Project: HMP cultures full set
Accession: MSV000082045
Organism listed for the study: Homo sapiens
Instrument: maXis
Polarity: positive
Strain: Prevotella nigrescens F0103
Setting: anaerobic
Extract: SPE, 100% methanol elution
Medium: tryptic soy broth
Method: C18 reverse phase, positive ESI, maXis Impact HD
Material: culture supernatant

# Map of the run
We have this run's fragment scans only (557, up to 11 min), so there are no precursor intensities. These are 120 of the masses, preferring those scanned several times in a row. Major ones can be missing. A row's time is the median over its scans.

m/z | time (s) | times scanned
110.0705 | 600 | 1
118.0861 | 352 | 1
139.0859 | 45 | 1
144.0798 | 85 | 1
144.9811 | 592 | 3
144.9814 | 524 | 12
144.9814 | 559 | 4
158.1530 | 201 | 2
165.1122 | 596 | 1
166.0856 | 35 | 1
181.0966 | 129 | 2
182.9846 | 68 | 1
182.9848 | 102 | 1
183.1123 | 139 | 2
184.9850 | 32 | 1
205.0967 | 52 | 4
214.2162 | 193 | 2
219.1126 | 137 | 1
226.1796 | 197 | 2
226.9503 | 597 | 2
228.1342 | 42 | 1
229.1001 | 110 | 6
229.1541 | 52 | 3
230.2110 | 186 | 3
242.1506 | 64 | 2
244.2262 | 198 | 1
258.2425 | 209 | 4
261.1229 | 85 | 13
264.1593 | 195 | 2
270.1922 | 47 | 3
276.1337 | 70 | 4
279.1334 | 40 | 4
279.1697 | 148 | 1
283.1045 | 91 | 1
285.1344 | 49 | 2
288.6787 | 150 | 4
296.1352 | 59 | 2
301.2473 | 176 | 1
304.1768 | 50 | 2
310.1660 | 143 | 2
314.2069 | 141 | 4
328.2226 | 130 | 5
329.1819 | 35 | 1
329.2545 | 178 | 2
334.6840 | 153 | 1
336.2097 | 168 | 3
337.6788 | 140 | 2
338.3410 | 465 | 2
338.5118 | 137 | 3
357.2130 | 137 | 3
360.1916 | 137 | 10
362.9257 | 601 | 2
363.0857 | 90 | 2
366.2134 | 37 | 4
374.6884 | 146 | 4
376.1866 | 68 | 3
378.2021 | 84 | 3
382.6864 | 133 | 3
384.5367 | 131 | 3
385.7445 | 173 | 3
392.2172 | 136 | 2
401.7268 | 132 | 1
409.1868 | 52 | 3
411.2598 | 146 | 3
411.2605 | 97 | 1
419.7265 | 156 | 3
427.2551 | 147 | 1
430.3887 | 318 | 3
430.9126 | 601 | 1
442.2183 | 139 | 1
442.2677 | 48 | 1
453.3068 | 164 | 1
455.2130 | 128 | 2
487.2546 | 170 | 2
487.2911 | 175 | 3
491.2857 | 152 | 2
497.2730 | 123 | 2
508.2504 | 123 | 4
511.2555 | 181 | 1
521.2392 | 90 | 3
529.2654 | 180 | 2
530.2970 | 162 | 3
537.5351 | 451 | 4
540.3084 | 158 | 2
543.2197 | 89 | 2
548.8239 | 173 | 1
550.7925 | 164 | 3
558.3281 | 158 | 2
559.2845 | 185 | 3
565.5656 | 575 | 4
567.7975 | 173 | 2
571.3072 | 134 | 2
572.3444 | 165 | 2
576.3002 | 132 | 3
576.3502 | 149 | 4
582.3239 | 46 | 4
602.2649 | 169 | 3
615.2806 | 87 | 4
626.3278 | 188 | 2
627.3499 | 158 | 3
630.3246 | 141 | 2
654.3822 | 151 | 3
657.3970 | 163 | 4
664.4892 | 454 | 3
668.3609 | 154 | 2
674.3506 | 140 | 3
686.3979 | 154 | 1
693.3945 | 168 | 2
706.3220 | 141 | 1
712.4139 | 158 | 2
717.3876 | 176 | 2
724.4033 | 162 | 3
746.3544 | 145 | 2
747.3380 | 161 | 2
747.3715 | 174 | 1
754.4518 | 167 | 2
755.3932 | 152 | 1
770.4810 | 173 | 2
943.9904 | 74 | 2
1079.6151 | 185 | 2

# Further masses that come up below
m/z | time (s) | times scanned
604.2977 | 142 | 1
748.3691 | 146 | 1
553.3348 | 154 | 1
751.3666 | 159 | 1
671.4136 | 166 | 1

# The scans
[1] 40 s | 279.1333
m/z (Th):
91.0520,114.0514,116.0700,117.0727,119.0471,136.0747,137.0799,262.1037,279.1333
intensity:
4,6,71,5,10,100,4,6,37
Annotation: Neutral formula C14H18N2O4 ([M+H]+); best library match tyrosyl-proline, SMILES NC(Cc1ccc(O)cc1)C(=O)N1CCCC1C(=O)O.
Annotated peaks:
279.1333: C14H19N2O4+ precursor
136.0747: C8H10NO+ tyrosine immonium
116.0700: C5H10NO2+

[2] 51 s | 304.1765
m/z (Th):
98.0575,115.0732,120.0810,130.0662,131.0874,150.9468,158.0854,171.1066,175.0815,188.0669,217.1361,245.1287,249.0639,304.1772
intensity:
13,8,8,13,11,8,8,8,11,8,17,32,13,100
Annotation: Tentatively N=C(N)NCCCC1NC(=O)C(Cc2ccccc2)NC1=O or a related isomer (C15H21N5O2, [M+H]+).

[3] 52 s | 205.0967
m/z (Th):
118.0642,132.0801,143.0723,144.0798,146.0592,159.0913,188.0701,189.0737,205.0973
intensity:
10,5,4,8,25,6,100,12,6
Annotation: Putatively Tryptophan (C11H12N2O2, [M+H]+): NC(Cc1c[nH]c2ccccc12)C(=O)O The isomer O=C(O)CNCc1c[nH]c2ccccc12 fits about as well.
Annotated peaks:
205.0973: C11H13N2O2+ precursor
188.0701: C11H10NO2+
159.0913: C10H11N2+
146.0592: C9H8NO+
144.0798: C10H10N+
132.0801: C9H10N+
118.0642: C8H8N+

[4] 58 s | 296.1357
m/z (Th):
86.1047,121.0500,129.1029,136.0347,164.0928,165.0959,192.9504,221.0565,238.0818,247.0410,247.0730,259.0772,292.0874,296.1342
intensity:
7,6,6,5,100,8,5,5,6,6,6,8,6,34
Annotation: Tentatively n6-ethyladenosine, CCNc1ncnc2c1ncn2C1OC(CO)C(O)C1O or a related isomer (C12H17N5O4, [M+H]+). (p = 0.60).
Annotated peaks:
296.1342: C12H18N5O4+ precursor
238.0818: C10H12N3O4+
221.0565: C10H9N2O4+
164.0928: C7H10N5+
129.1029: C6H13N2O+

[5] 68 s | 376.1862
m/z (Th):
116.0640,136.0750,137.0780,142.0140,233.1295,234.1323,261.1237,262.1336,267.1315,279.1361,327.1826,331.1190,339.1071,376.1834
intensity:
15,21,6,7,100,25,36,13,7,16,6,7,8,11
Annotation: Likely Pro-Tyr-Pro, O=C(NC(Cc1ccc(O)cc1)C(=O)N1CCCC1C(=O)O)C1CCCN1 or a close isomer (C19H25N3O5, [M+H]+). (p = 0.70).
Annotated peaks:
376.1834: C19H26N3O5+ precursor
279.1361: C17H17N3O+•
267.1315: C13H19N2O4+
262.1336: C17H16N3+
261.1237: C14H17N2O3+
233.1295: C13H17N2O2+
142.0140: C5H4NO4+
136.0750: C8H10NO+

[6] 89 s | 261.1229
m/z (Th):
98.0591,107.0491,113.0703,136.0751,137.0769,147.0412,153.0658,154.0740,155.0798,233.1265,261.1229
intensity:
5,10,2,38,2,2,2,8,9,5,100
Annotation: C14H16N2O3, [M+H]+: cyclo(tyrosyl-prolyl) or an isomer (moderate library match). C1(Cc2ccc(O)cc2)N=C(O)C2CCCN2C1=O.
Annotated peaks:
261.1229: C14H17N2O3+ precursor
233.1265: C13H17N2O2+
154.0740: C7H10N2O2+•
136.0751: C8H10NO+
113.0703: C5H9N2O+
107.0491: C7H7O+
98.0591: C5H8NO+

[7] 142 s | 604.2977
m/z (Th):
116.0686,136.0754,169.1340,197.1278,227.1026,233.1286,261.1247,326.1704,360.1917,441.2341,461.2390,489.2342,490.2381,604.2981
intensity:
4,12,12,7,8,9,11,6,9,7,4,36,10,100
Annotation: Likely beta-casochemotide-1, CC(C)C(NC(=O)C1CCCN1C(=O)C(N)Cc1ccc(O)cc1)C(=O)NC(CCC(=O)O)C(=O)N1CCCC1C(=O)O or a close isomer (C29H41N5O9, [M+H]+). (p = 0.77).
Annotated peaks:
604.2981: C29H42N5O9+ precursor
489.2342: C24H33N4O7+
360.1917: C19H26N3O4+
326.1704: C15H24N3O5+
233.1286: C13H17N2O2+
227.1026: C10H15N2O4+
197.1278: C10H17N2O2+
169.1340: C9H17N2O+
136.0754: C8H10NO+

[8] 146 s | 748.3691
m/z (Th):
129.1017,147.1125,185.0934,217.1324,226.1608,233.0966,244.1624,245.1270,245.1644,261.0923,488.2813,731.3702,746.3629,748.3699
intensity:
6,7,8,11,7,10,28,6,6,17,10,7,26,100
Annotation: Tentatively CSCCC(NC(=O)C(N)CCC(=O)O)C(=O)N1CCCC1C(=O)NC(Cc1ccccc1)C(=O)N1CCCC1C(=O)NC(CCCCN)C(=O)O or a related isomer (C35H53N7O9S, [M+H]+). (p = 0.65).
Annotated peaks:
748.3699: C35H54N7O9S+ precursor
731.3702: C35H53N7O8S+•
245.1270: C14H17N2O2+
233.0966: C17H13O+
217.1324: C13H17N2O+
185.0934: C11H11N3+•
147.1125: C6H15N2O2+
129.1017: C6H13N2O+

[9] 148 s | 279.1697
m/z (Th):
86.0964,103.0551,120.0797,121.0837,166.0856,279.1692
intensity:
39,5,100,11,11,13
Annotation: H-Phe-Leu-OH, C15H22N2O3, [M+H]+, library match (level 2). SMILES CC(C)CC(NC(=O)C(N)Cc1ccccc1)C(=O)O The spectrum does not separate it from Phenylalanylisoleucine (CCC(C)C(NC(=O)C(N)Cc1ccccc1)C(=O)O).
Annotated peaks:
279.1692: C15H23N2O3+ precursor
120.0797: C8H10N+
103.0551: C8H7+
86.0964: C5H12N+

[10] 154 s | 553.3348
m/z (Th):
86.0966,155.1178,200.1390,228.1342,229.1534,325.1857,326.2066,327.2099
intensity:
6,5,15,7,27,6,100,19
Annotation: Tentatively CCC(C)C(NC(=O)C(N)CC(N)=O)C(=O)N1CCCC1C(=O)N1CCCC1C(=O)NC(CC(C)C)C(=O)O or a related isomer (C26H44N6O7, [M+H]+). (p = 0.53).
Annotated peaks:
326.2066: C16H28N3O4+
325.1857: C15H25N4O4+
229.1534: C11H21N2O3+
228.1342: C10H18N3O3+
200.1390: C9H18N3O2+
155.1178: C8H15N2O+
86.0966: C5H12N+

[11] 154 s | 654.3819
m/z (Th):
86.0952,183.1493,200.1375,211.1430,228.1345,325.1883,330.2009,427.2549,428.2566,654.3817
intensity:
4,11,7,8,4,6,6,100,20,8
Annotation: Tentatively CCC(C)C(NC(=O)C(N)CC(N)=O)C(=O)N1CCCC1C(=O)N1CCCC1C(=O)NC(CC(C)C)C(=O)NC(C(=O)O)C(C)O or a related isomer (C30H51N7O9, [M+H]+). (p = 0.52).
Annotated peaks:
654.3817: C30H52N7O9+ precursor
228.1345: C10H18N3O3+
211.1430: C11H19N2O2+
183.1493: C10H19N2O+
86.0952: C5H12N+
Possible structures for C30H51N7O9 [M+H]+ (probability):
CCC(C)C(NC(=O)C(N)CC(N)=O)C(=O)N1CCCC1C(=O)N1CCCC1C(=O)NC(CC(C)C)C(=O)NC(C(=O)O)C(C)O, p=0.37
CC(C)CC(NC(=O)C1CCCN1C(=O)C1CCCN1C(=O)C(CC(C)C)NC(=O)C(N)CC(N)=O)C(=O)NC(C(=O)O)C(C)O, p=0.06
not listed, p=0.57

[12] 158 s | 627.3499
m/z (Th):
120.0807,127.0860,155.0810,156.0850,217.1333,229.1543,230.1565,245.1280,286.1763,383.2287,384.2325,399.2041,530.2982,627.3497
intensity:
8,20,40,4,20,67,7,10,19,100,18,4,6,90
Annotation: Likely Isoleucine, L-prolyl-phenylalanyl-prolylglycyl-prolyl-, CCC(C)C(NC(=O)C1CCCN1C(=O)CNC(=O)C1CCCN1C(=O)C(Cc1ccccc1)NC(=O)C1CCCN1)C(=O)O or a close isomer (C32H46N6O7, [M+H]+). (p = 0.71).
Annotated peaks:
627.3497: C32H47N6O7+ precursor
399.2041: C21H27N4O4+
383.2287: C18H31N4O5+
286.1763: C13H24N3O4+
245.1280: C14H17N2O2+
229.1543: C11H21N2O3+
217.1333: C13H17N2O+
155.0810: C7H11N2O2+
127.0860: C6H11N2O+
120.0807: C8H10N+

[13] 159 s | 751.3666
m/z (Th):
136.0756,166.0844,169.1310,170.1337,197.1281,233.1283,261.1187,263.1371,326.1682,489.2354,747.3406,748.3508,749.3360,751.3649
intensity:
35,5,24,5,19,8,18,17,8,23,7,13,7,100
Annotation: Tentatively CC(C)C(NC(=O)C1CCCN1C(=O)C(N)Cc1ccc(O)cc1)C(=O)NC(CCC(=O)O)C(=O)N1CCCC1C(=O)NC(Cc1ccccc1)C(=O)O or a related isomer (C38H50N6O10, [M+H]+). (p = 0.52). Class: Carboxylic acids and derivatives.
Annotated peaks:
751.3649: C38H51N6O10+ precursor
263.1371: C14H19N2O3+
261.1187: C9H17N4O5+
233.1283: C13H17N2O2+
197.1281: C10H17N2O2+
166.0844: C7H10N4O+•
136.0756: C8H10NO+
Possible structures for C38H50N6O10 [M+H]+ (probability):
CC(C)C(NC(=O)C1CCCN1C(=O)C(N)Cc1ccc(O)cc1)C(=O)NC(CCC(=O)O)C(=O)N1CCCC1C(=O)NC(Cc1ccccc1)C(=O)O, p=0.33
CC(C)C(NC(=O)C(N)Cc1ccc(O)cc1)C(=O)N1CCCC1C(=O)NC(CCC(=O)O)C(=O)N1CCCC1C(=O)NC(Cc1ccccc1)C(=O)O, p=0.16
not listed, p=0.51

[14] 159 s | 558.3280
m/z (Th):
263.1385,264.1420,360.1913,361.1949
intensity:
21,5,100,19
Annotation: Likely CC(C)C(N)C(=O)NC(C(=O)N1CCCC1C(=O)N1CCCC1C(=O)NC(Cc1ccccc1)C(=O)O)C(C)C or a close isomer (C29H43N5O6, [M+H]+). (p = 0.78). Class: Polypeptides.
Annotated peaks:
360.1913: C19H26N3O4+
263.1385: C14H19N2O3+

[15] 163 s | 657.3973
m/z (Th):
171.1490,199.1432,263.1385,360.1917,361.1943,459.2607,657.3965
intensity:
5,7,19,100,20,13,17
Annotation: Likely CC(C)C(N)C(=O)NC(C(=O)NC(C(=O)N1CCCC1C(=O)N1CCCC1C(=O)NC(Cc1ccccc1)C(=O)O)C(C)C)C(C)C or a close isomer (C34H52N6O7, [M+H]+). (p = 0.72).
Annotated peaks:
657.3965: C34H53N6O7+ precursor
459.2607: C24H35N4O5+
360.1917: C19H26N3O4+
263.1385: C14H19N2O3+
199.1432: C10H19N2O2+
171.1490: C9H19N2O+

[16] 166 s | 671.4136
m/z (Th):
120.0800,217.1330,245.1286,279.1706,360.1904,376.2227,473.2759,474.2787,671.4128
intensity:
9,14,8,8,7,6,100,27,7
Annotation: Tentatively CC(C)CC(NC(=O)C(Cc1ccccc1)NC(=O)C1CCCN1C(=O)C1CCCN1C(=O)C(NC(=O)C(N)C(C)C)C(C)C)C(=O)O or a related isomer (C35H54N6O7, [M+H]+). (p = 0.58).
Annotated peaks:
671.4128: C35H55N6O7+ precursor
473.2759: C25H37N4O5+
376.2227: C20H30N3O4+
360.1904: C19H26N3O4+
279.1706: C15H23N2O3+
245.1286: C14H17N2O2+
217.1330: C13H17N2O+
120.0800: C8H10N+

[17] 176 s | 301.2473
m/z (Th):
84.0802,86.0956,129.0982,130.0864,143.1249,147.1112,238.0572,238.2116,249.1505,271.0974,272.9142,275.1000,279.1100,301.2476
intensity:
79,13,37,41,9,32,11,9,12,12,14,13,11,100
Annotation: Likely Lys-C10:0, CCCCCCCCCC(=O)NC(CCCCN)C(=O)O or a close isomer (C16H32N2O3, [M+H]+). (p = 0.77). Class: Carboxylic acids and derivatives.
Annotated peaks:
301.2476: C16H33N2O3+ precursor
147.1112: C6H15N2O2+
130.0864: C6H12NO2+
86.0956: C5H12N+
84.0802: C5H10N+
Possible structures for C16H32N2O3 [M+H]+ (probability):
Lys-C10:0, CCCCCCCCCC(=O)NC(CCCCN)C(=O)O, p=0.36
C10:0 N-Acyl Lysine, CCCCCCCCCC(=O)NCCCCC(N)C(=O)O, p=0.13
not listed, p=0.51

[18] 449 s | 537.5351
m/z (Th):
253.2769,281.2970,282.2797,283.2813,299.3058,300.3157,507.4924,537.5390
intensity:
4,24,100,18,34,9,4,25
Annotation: Tentatively N-[2-(hexadecanoylamino)ethyl]hexadecanamide, CCCCCCCCCCCCCCCC(=O)NCCNC(=O)CCCCCCCCCCCCCCC or a related isomer (C34H68N2O2, [M+H]+). (p = 0.63). Class: Fatty Acyls. This scan alone may not settle the call.
Annotated peaks:
537.5390: C34H69N2O2+ precursor
299.3058: C18H39N2O+
282.2797: C18H36NO+

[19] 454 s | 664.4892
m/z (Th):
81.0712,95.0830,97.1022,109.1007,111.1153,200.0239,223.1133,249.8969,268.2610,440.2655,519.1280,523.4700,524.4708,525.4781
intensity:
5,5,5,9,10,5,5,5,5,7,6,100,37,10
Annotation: Lipid: PE 30:0 (C35H70NO8P, [M+H]+). Sum composition; the individual chains are not resolved.
Annotated peaks:
523.4700: C33H63O4+
268.2610: C17H34NO+
111.1153: C8H15+
109.1007: C8H13+

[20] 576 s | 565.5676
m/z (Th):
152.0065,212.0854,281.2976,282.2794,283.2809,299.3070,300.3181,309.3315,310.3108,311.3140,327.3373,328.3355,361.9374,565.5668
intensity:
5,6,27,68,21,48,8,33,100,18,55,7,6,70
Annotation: Likely N-[2-(hexadecanoylamino)ethyl]octadecanamide, CCCCCCCCCCCCCCCCCC(=O)NCCNC(=O)CCCCCCCCCCCCCCC or a close isomer (C36H72N2O2, [M+H]+). (p = 0.74). Class: Fatty Acyls. This scan alone may not settle the call.
Annotated peaks:
565.5668: C36H73N2O2+ precursor
327.3373: C20H43N2O+
310.3108: C20H40NO+
299.3070: C18H39N2O+
282.2794: C18H36NO+

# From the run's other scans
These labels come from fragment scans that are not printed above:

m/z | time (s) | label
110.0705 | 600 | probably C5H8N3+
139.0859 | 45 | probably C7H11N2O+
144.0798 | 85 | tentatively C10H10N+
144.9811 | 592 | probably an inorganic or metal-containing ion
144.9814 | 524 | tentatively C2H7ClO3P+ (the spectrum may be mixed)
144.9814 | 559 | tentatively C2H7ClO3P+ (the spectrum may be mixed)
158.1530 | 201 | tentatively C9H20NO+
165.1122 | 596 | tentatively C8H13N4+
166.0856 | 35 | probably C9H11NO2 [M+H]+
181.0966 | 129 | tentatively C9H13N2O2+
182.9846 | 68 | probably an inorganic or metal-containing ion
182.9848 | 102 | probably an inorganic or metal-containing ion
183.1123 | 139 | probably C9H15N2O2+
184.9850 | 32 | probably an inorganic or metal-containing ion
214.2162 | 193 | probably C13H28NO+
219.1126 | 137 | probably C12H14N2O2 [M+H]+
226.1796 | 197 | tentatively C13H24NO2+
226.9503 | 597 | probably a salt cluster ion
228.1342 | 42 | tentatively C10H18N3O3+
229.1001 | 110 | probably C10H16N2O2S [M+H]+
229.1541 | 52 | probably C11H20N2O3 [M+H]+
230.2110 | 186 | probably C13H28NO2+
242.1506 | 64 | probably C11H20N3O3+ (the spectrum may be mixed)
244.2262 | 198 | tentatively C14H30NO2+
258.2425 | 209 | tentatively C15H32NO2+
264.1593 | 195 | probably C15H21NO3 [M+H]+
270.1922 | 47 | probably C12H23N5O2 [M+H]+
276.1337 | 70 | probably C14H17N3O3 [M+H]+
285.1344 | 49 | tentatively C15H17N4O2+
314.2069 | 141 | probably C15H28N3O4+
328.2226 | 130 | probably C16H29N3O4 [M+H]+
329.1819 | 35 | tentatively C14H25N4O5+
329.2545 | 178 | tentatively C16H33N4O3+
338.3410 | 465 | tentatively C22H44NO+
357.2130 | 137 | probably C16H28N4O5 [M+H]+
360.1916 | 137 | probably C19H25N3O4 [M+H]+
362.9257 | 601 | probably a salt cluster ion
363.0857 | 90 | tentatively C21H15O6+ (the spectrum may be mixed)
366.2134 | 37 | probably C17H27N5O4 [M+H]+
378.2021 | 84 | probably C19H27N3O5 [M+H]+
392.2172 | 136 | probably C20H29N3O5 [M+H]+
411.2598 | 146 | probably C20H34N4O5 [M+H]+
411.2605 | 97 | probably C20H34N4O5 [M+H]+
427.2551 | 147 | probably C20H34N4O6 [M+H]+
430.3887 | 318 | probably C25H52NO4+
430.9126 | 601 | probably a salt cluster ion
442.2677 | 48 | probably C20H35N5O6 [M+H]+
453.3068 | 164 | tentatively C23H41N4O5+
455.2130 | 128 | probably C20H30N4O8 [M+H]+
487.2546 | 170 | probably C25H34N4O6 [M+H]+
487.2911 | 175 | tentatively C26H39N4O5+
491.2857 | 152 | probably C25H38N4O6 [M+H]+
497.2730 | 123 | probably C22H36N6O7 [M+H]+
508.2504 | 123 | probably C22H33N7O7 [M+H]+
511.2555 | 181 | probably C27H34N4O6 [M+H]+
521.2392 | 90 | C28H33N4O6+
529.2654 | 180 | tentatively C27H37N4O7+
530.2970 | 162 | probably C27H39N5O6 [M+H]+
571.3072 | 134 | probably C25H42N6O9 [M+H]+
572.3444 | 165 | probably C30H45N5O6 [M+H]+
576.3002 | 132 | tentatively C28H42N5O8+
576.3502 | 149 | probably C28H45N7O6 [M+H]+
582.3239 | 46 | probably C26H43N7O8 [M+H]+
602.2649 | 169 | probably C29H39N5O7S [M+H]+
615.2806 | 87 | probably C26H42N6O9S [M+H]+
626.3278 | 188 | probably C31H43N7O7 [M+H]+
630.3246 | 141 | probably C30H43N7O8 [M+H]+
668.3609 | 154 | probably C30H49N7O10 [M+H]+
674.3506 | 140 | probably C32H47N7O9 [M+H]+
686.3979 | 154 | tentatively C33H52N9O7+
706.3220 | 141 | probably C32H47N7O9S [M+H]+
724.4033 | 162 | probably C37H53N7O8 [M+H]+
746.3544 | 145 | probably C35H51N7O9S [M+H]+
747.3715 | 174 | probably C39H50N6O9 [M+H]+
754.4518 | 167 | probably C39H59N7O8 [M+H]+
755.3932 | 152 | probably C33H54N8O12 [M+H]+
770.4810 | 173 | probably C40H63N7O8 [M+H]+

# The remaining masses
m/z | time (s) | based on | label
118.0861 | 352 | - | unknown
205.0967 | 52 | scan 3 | putatively Tryptophan or an isomer, C11H12N2O2 [M+H]+
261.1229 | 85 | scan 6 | tentatively cyclo(tyrosyl-prolyl) or an isomer, C14H16N2O3 [M+H]+
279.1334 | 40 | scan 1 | putatively tyrosyl-proline, C14H18N2O4 [M+H]+
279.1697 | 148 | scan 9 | putatively H-Phe-Leu-OH or an isomer, C15H22N2O3 [M+H]+
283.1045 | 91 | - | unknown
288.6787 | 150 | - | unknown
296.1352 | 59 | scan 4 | tentatively n6-ethyladenosine or an isomer, C12H17N5O4 [M+H]+
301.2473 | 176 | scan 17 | likely Lys-C10:0 or an isomer, C16H32N2O3 [M+H]+
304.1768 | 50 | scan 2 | tentatively N=C(N)NCCCC1NC(=O)C(Cc2ccccc2)NC1=O or an isomer, C15H21N5O2 [M+H]+
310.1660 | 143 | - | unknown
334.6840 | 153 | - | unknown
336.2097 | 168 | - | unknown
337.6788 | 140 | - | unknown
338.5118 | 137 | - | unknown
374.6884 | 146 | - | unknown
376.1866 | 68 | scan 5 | likely Pro-Tyr-Pro or an isomer, C19H25N3O5 [M+H]+
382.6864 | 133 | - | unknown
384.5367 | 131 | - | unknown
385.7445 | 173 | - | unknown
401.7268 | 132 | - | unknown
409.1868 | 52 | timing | probably [2M+H]+ of the molecule that gives 205.0967 (putatively Tryptophan or an isomer)
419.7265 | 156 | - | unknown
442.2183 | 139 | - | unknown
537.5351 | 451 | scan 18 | tentatively N-[2-(hexadecanoylamino)ethyl]hexadecanamide or an isomer, C34H68N2O2 [M+H]+, usually a lab contaminant
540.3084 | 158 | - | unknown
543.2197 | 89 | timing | probably [2M+Na]+ of the molecule that gives 261.1229 (tentatively cyclo(tyrosyl-prolyl) or an isomer)
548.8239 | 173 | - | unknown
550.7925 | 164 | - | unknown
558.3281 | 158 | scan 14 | likely CC(C)C(N)C(=O)NC(C(=O)N1CCCC1C(=O)N1CCCC1C(=O)NC(Cc1ccccc1)C(=O)O)C(C)C or an isomer, C29H43N5O6 [M+H]+
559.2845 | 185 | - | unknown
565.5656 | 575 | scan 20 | likely N-[2-(hexadecanoylamino)ethyl]octadecanamide or an isomer, C36H72N2O2 [M+H]+, usually a lab contaminant
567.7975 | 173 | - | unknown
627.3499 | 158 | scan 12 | likely Isoleucine, L-prolyl-phenylalanyl-prolylglycyl-prolyl- or an isomer, C32H46N6O7 [M+H]+
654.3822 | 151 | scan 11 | tentatively CCC(C)C(NC(=O)C(N)CC(N)=O)C(=O)N1CCCC1C(=O)N1CCCC1C(=O)NC(CC(C)C)C(=O)NC(C(=O)O)C(C)O or an isomer, C30H51N7O9 [M+H]+
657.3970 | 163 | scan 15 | likely CC(C)C(N)C(=O)NC(C(=O)NC(C(=O)N1CCCC1C(=O)N1CCCC1C(=O)NC(Cc1ccccc1)C(=O)O)C(C)C)C(C)C or an isomer, C34H52N6O7 [M+H]+
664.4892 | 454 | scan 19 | PE 30:0, C35H70NO8P [M+H]+
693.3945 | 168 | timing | probably [M+Na]+ of the molecule that gives 671.4136 (C35H54N6O7)
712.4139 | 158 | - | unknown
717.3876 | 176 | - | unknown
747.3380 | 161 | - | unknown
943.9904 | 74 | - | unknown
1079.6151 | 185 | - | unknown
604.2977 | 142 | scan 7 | likely beta-casochemotide-1 or an isomer, C29H41N5O9 [M+H]+
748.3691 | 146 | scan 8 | tentatively CSCCC(NC(=O)C(N)CCC(=O)O)C(=O)N1CCCC1C(=O)NC(Cc1ccccc1)C(=O)N1CCCC1C(=O)NC(CCCCN)C(=O)O or an isomer, C35H53N7O9S [M+H]+
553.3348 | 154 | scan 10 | tentatively CCC(C)C(NC(=O)C(N)CC(N)=O)C(=O)N1CCCC1C(=O)N1CCCC1C(=O)NC(CC(C)C)C(=O)O or an isomer, C26H44N6O7 [M+H]+
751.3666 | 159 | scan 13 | tentatively CC(C)C(NC(=O)C1CCCN1C(=O)C(N)Cc1ccc(O)cc1)C(=O)NC(CCC(=O)O)C(=O)N1CCCC1C(=O)NC(Cc1ccccc1)C(=O)O or an isomer, C38H50N6O10 [M+H]+
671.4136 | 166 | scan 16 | tentatively CC(C)CC(NC(=O)C(Cc1ccccc1)NC(=O)C1CCCN1C(=O)C1CCCN1C(=O)C(NC(=O)C(N)C(C)C)C(C)C)C(=O)O or an isomer, C35H54N6O7 [M+H]+

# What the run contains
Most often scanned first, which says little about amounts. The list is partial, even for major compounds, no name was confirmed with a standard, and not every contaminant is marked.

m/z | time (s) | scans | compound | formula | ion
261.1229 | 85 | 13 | tentatively cyclo(tyrosyl-prolyl) or an isomer | C14H16N2O3 | [M+H]+
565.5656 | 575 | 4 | likely N-[2-(hexadecanoylamino)ethyl]octadecanamide or an isomer, usually a lab contaminant | C36H72N2O2 | [M+H]+
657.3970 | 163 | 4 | likely CC(C)C(N)C(=O)NC(C(=O)NC(C(=O)N1CCCC1C(=O)N1CCCC1C(=O)NC(Cc1ccccc1)C(=O)O)C(C)C)C(C)C or an isomer | C34H52N6O7 | [M+H]+
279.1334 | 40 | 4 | putatively tyrosyl-proline | C14H18N2O4 | [M+H]+
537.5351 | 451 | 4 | tentatively N-[2-(hexadecanoylamino)ethyl]hexadecanamide or an isomer, usually a lab contaminant | C34H68N2O2 | [M+H]+
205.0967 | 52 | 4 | putatively Tryptophan or an isomer | C11H12N2O2 | [M+H]+
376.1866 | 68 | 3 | likely Pro-Tyr-Pro or an isomer | C19H25N3O5 | [M+H]+
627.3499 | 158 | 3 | likely Isoleucine, L-prolyl-phenylalanyl-prolylglycyl-prolyl- or an isomer | C32H46N6O7 | [M+H]+
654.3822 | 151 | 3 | tentatively CCC(C)C(NC(=O)C(N)CC(N)=O)C(=O)N1CCCC1C(=O)N1CCCC1C(=O)NC(CC(C)C)C(=O)NC(C(=O)O)C(C)O or an isomer | C30H51N7O9 | [M+H]+
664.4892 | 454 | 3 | PE 30:0 | C35H70NO8P | [M+H]+
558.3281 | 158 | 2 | likely CC(C)C(N)C(=O)NC(C(=O)N1CCCC1C(=O)N1CCCC1C(=O)NC(Cc1ccccc1)C(=O)O)C(C)C or an isomer | C29H43N5O6 | [M+H]+
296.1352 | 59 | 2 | tentatively n6-ethyladenosine or an isomer | C12H17N5O4 | [M+H]+
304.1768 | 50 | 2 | tentatively N=C(N)NCCCC1NC(=O)C(Cc2ccccc2)NC1=O or an isomer | C15H21N5O2 | [M+H]+
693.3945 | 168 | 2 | tentatively CC(C)CC(NC(=O)C(Cc1ccccc1)NC(=O)C1CCCN1C(=O)C1CCCN1C(=O)C(NC(=O)C(N)C(C)C)C(C)C)C(=O)O or an isomer | C35H54N6O7 | probably [M+Na]+
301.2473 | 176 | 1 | likely Lys-C10:0 or an isomer | C16H32N2O3 | [M+H]+
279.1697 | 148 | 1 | putatively H-Phe-Leu-OH or an isomer | C15H22N2O3 | [M+H]+
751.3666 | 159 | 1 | tentatively CC(C)C(NC(=O)C1CCCN1C(=O)C(N)Cc1ccc(O)cc1)C(=O)NC(CCC(=O)O)C(=O)N1CCCC1C(=O)NC(Cc1ccccc1)C(=O)O or an isomer | C38H50N6O10 | [M+H]+
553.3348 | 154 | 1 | tentatively CCC(C)C(NC(=O)C(N)CC(N)=O)C(=O)N1CCCC1C(=O)N1CCCC1C(=O)NC(CC(C)C)C(=O)O or an isomer | C26H44N6O7 | [M+H]+
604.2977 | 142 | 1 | likely beta-casochemotide-1 or an isomer | C29H41N5O9 | [M+H]+
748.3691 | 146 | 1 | tentatively CSCCC(NC(=O)C(N)CCC(=O)O)C(=O)N1CCCC1C(=O)NC(Cc1ccccc1)C(=O)N1CCCC1C(=O)NC(CCCCN)C(=O)O or an isomer | C35H53N7O9S | [M+H]+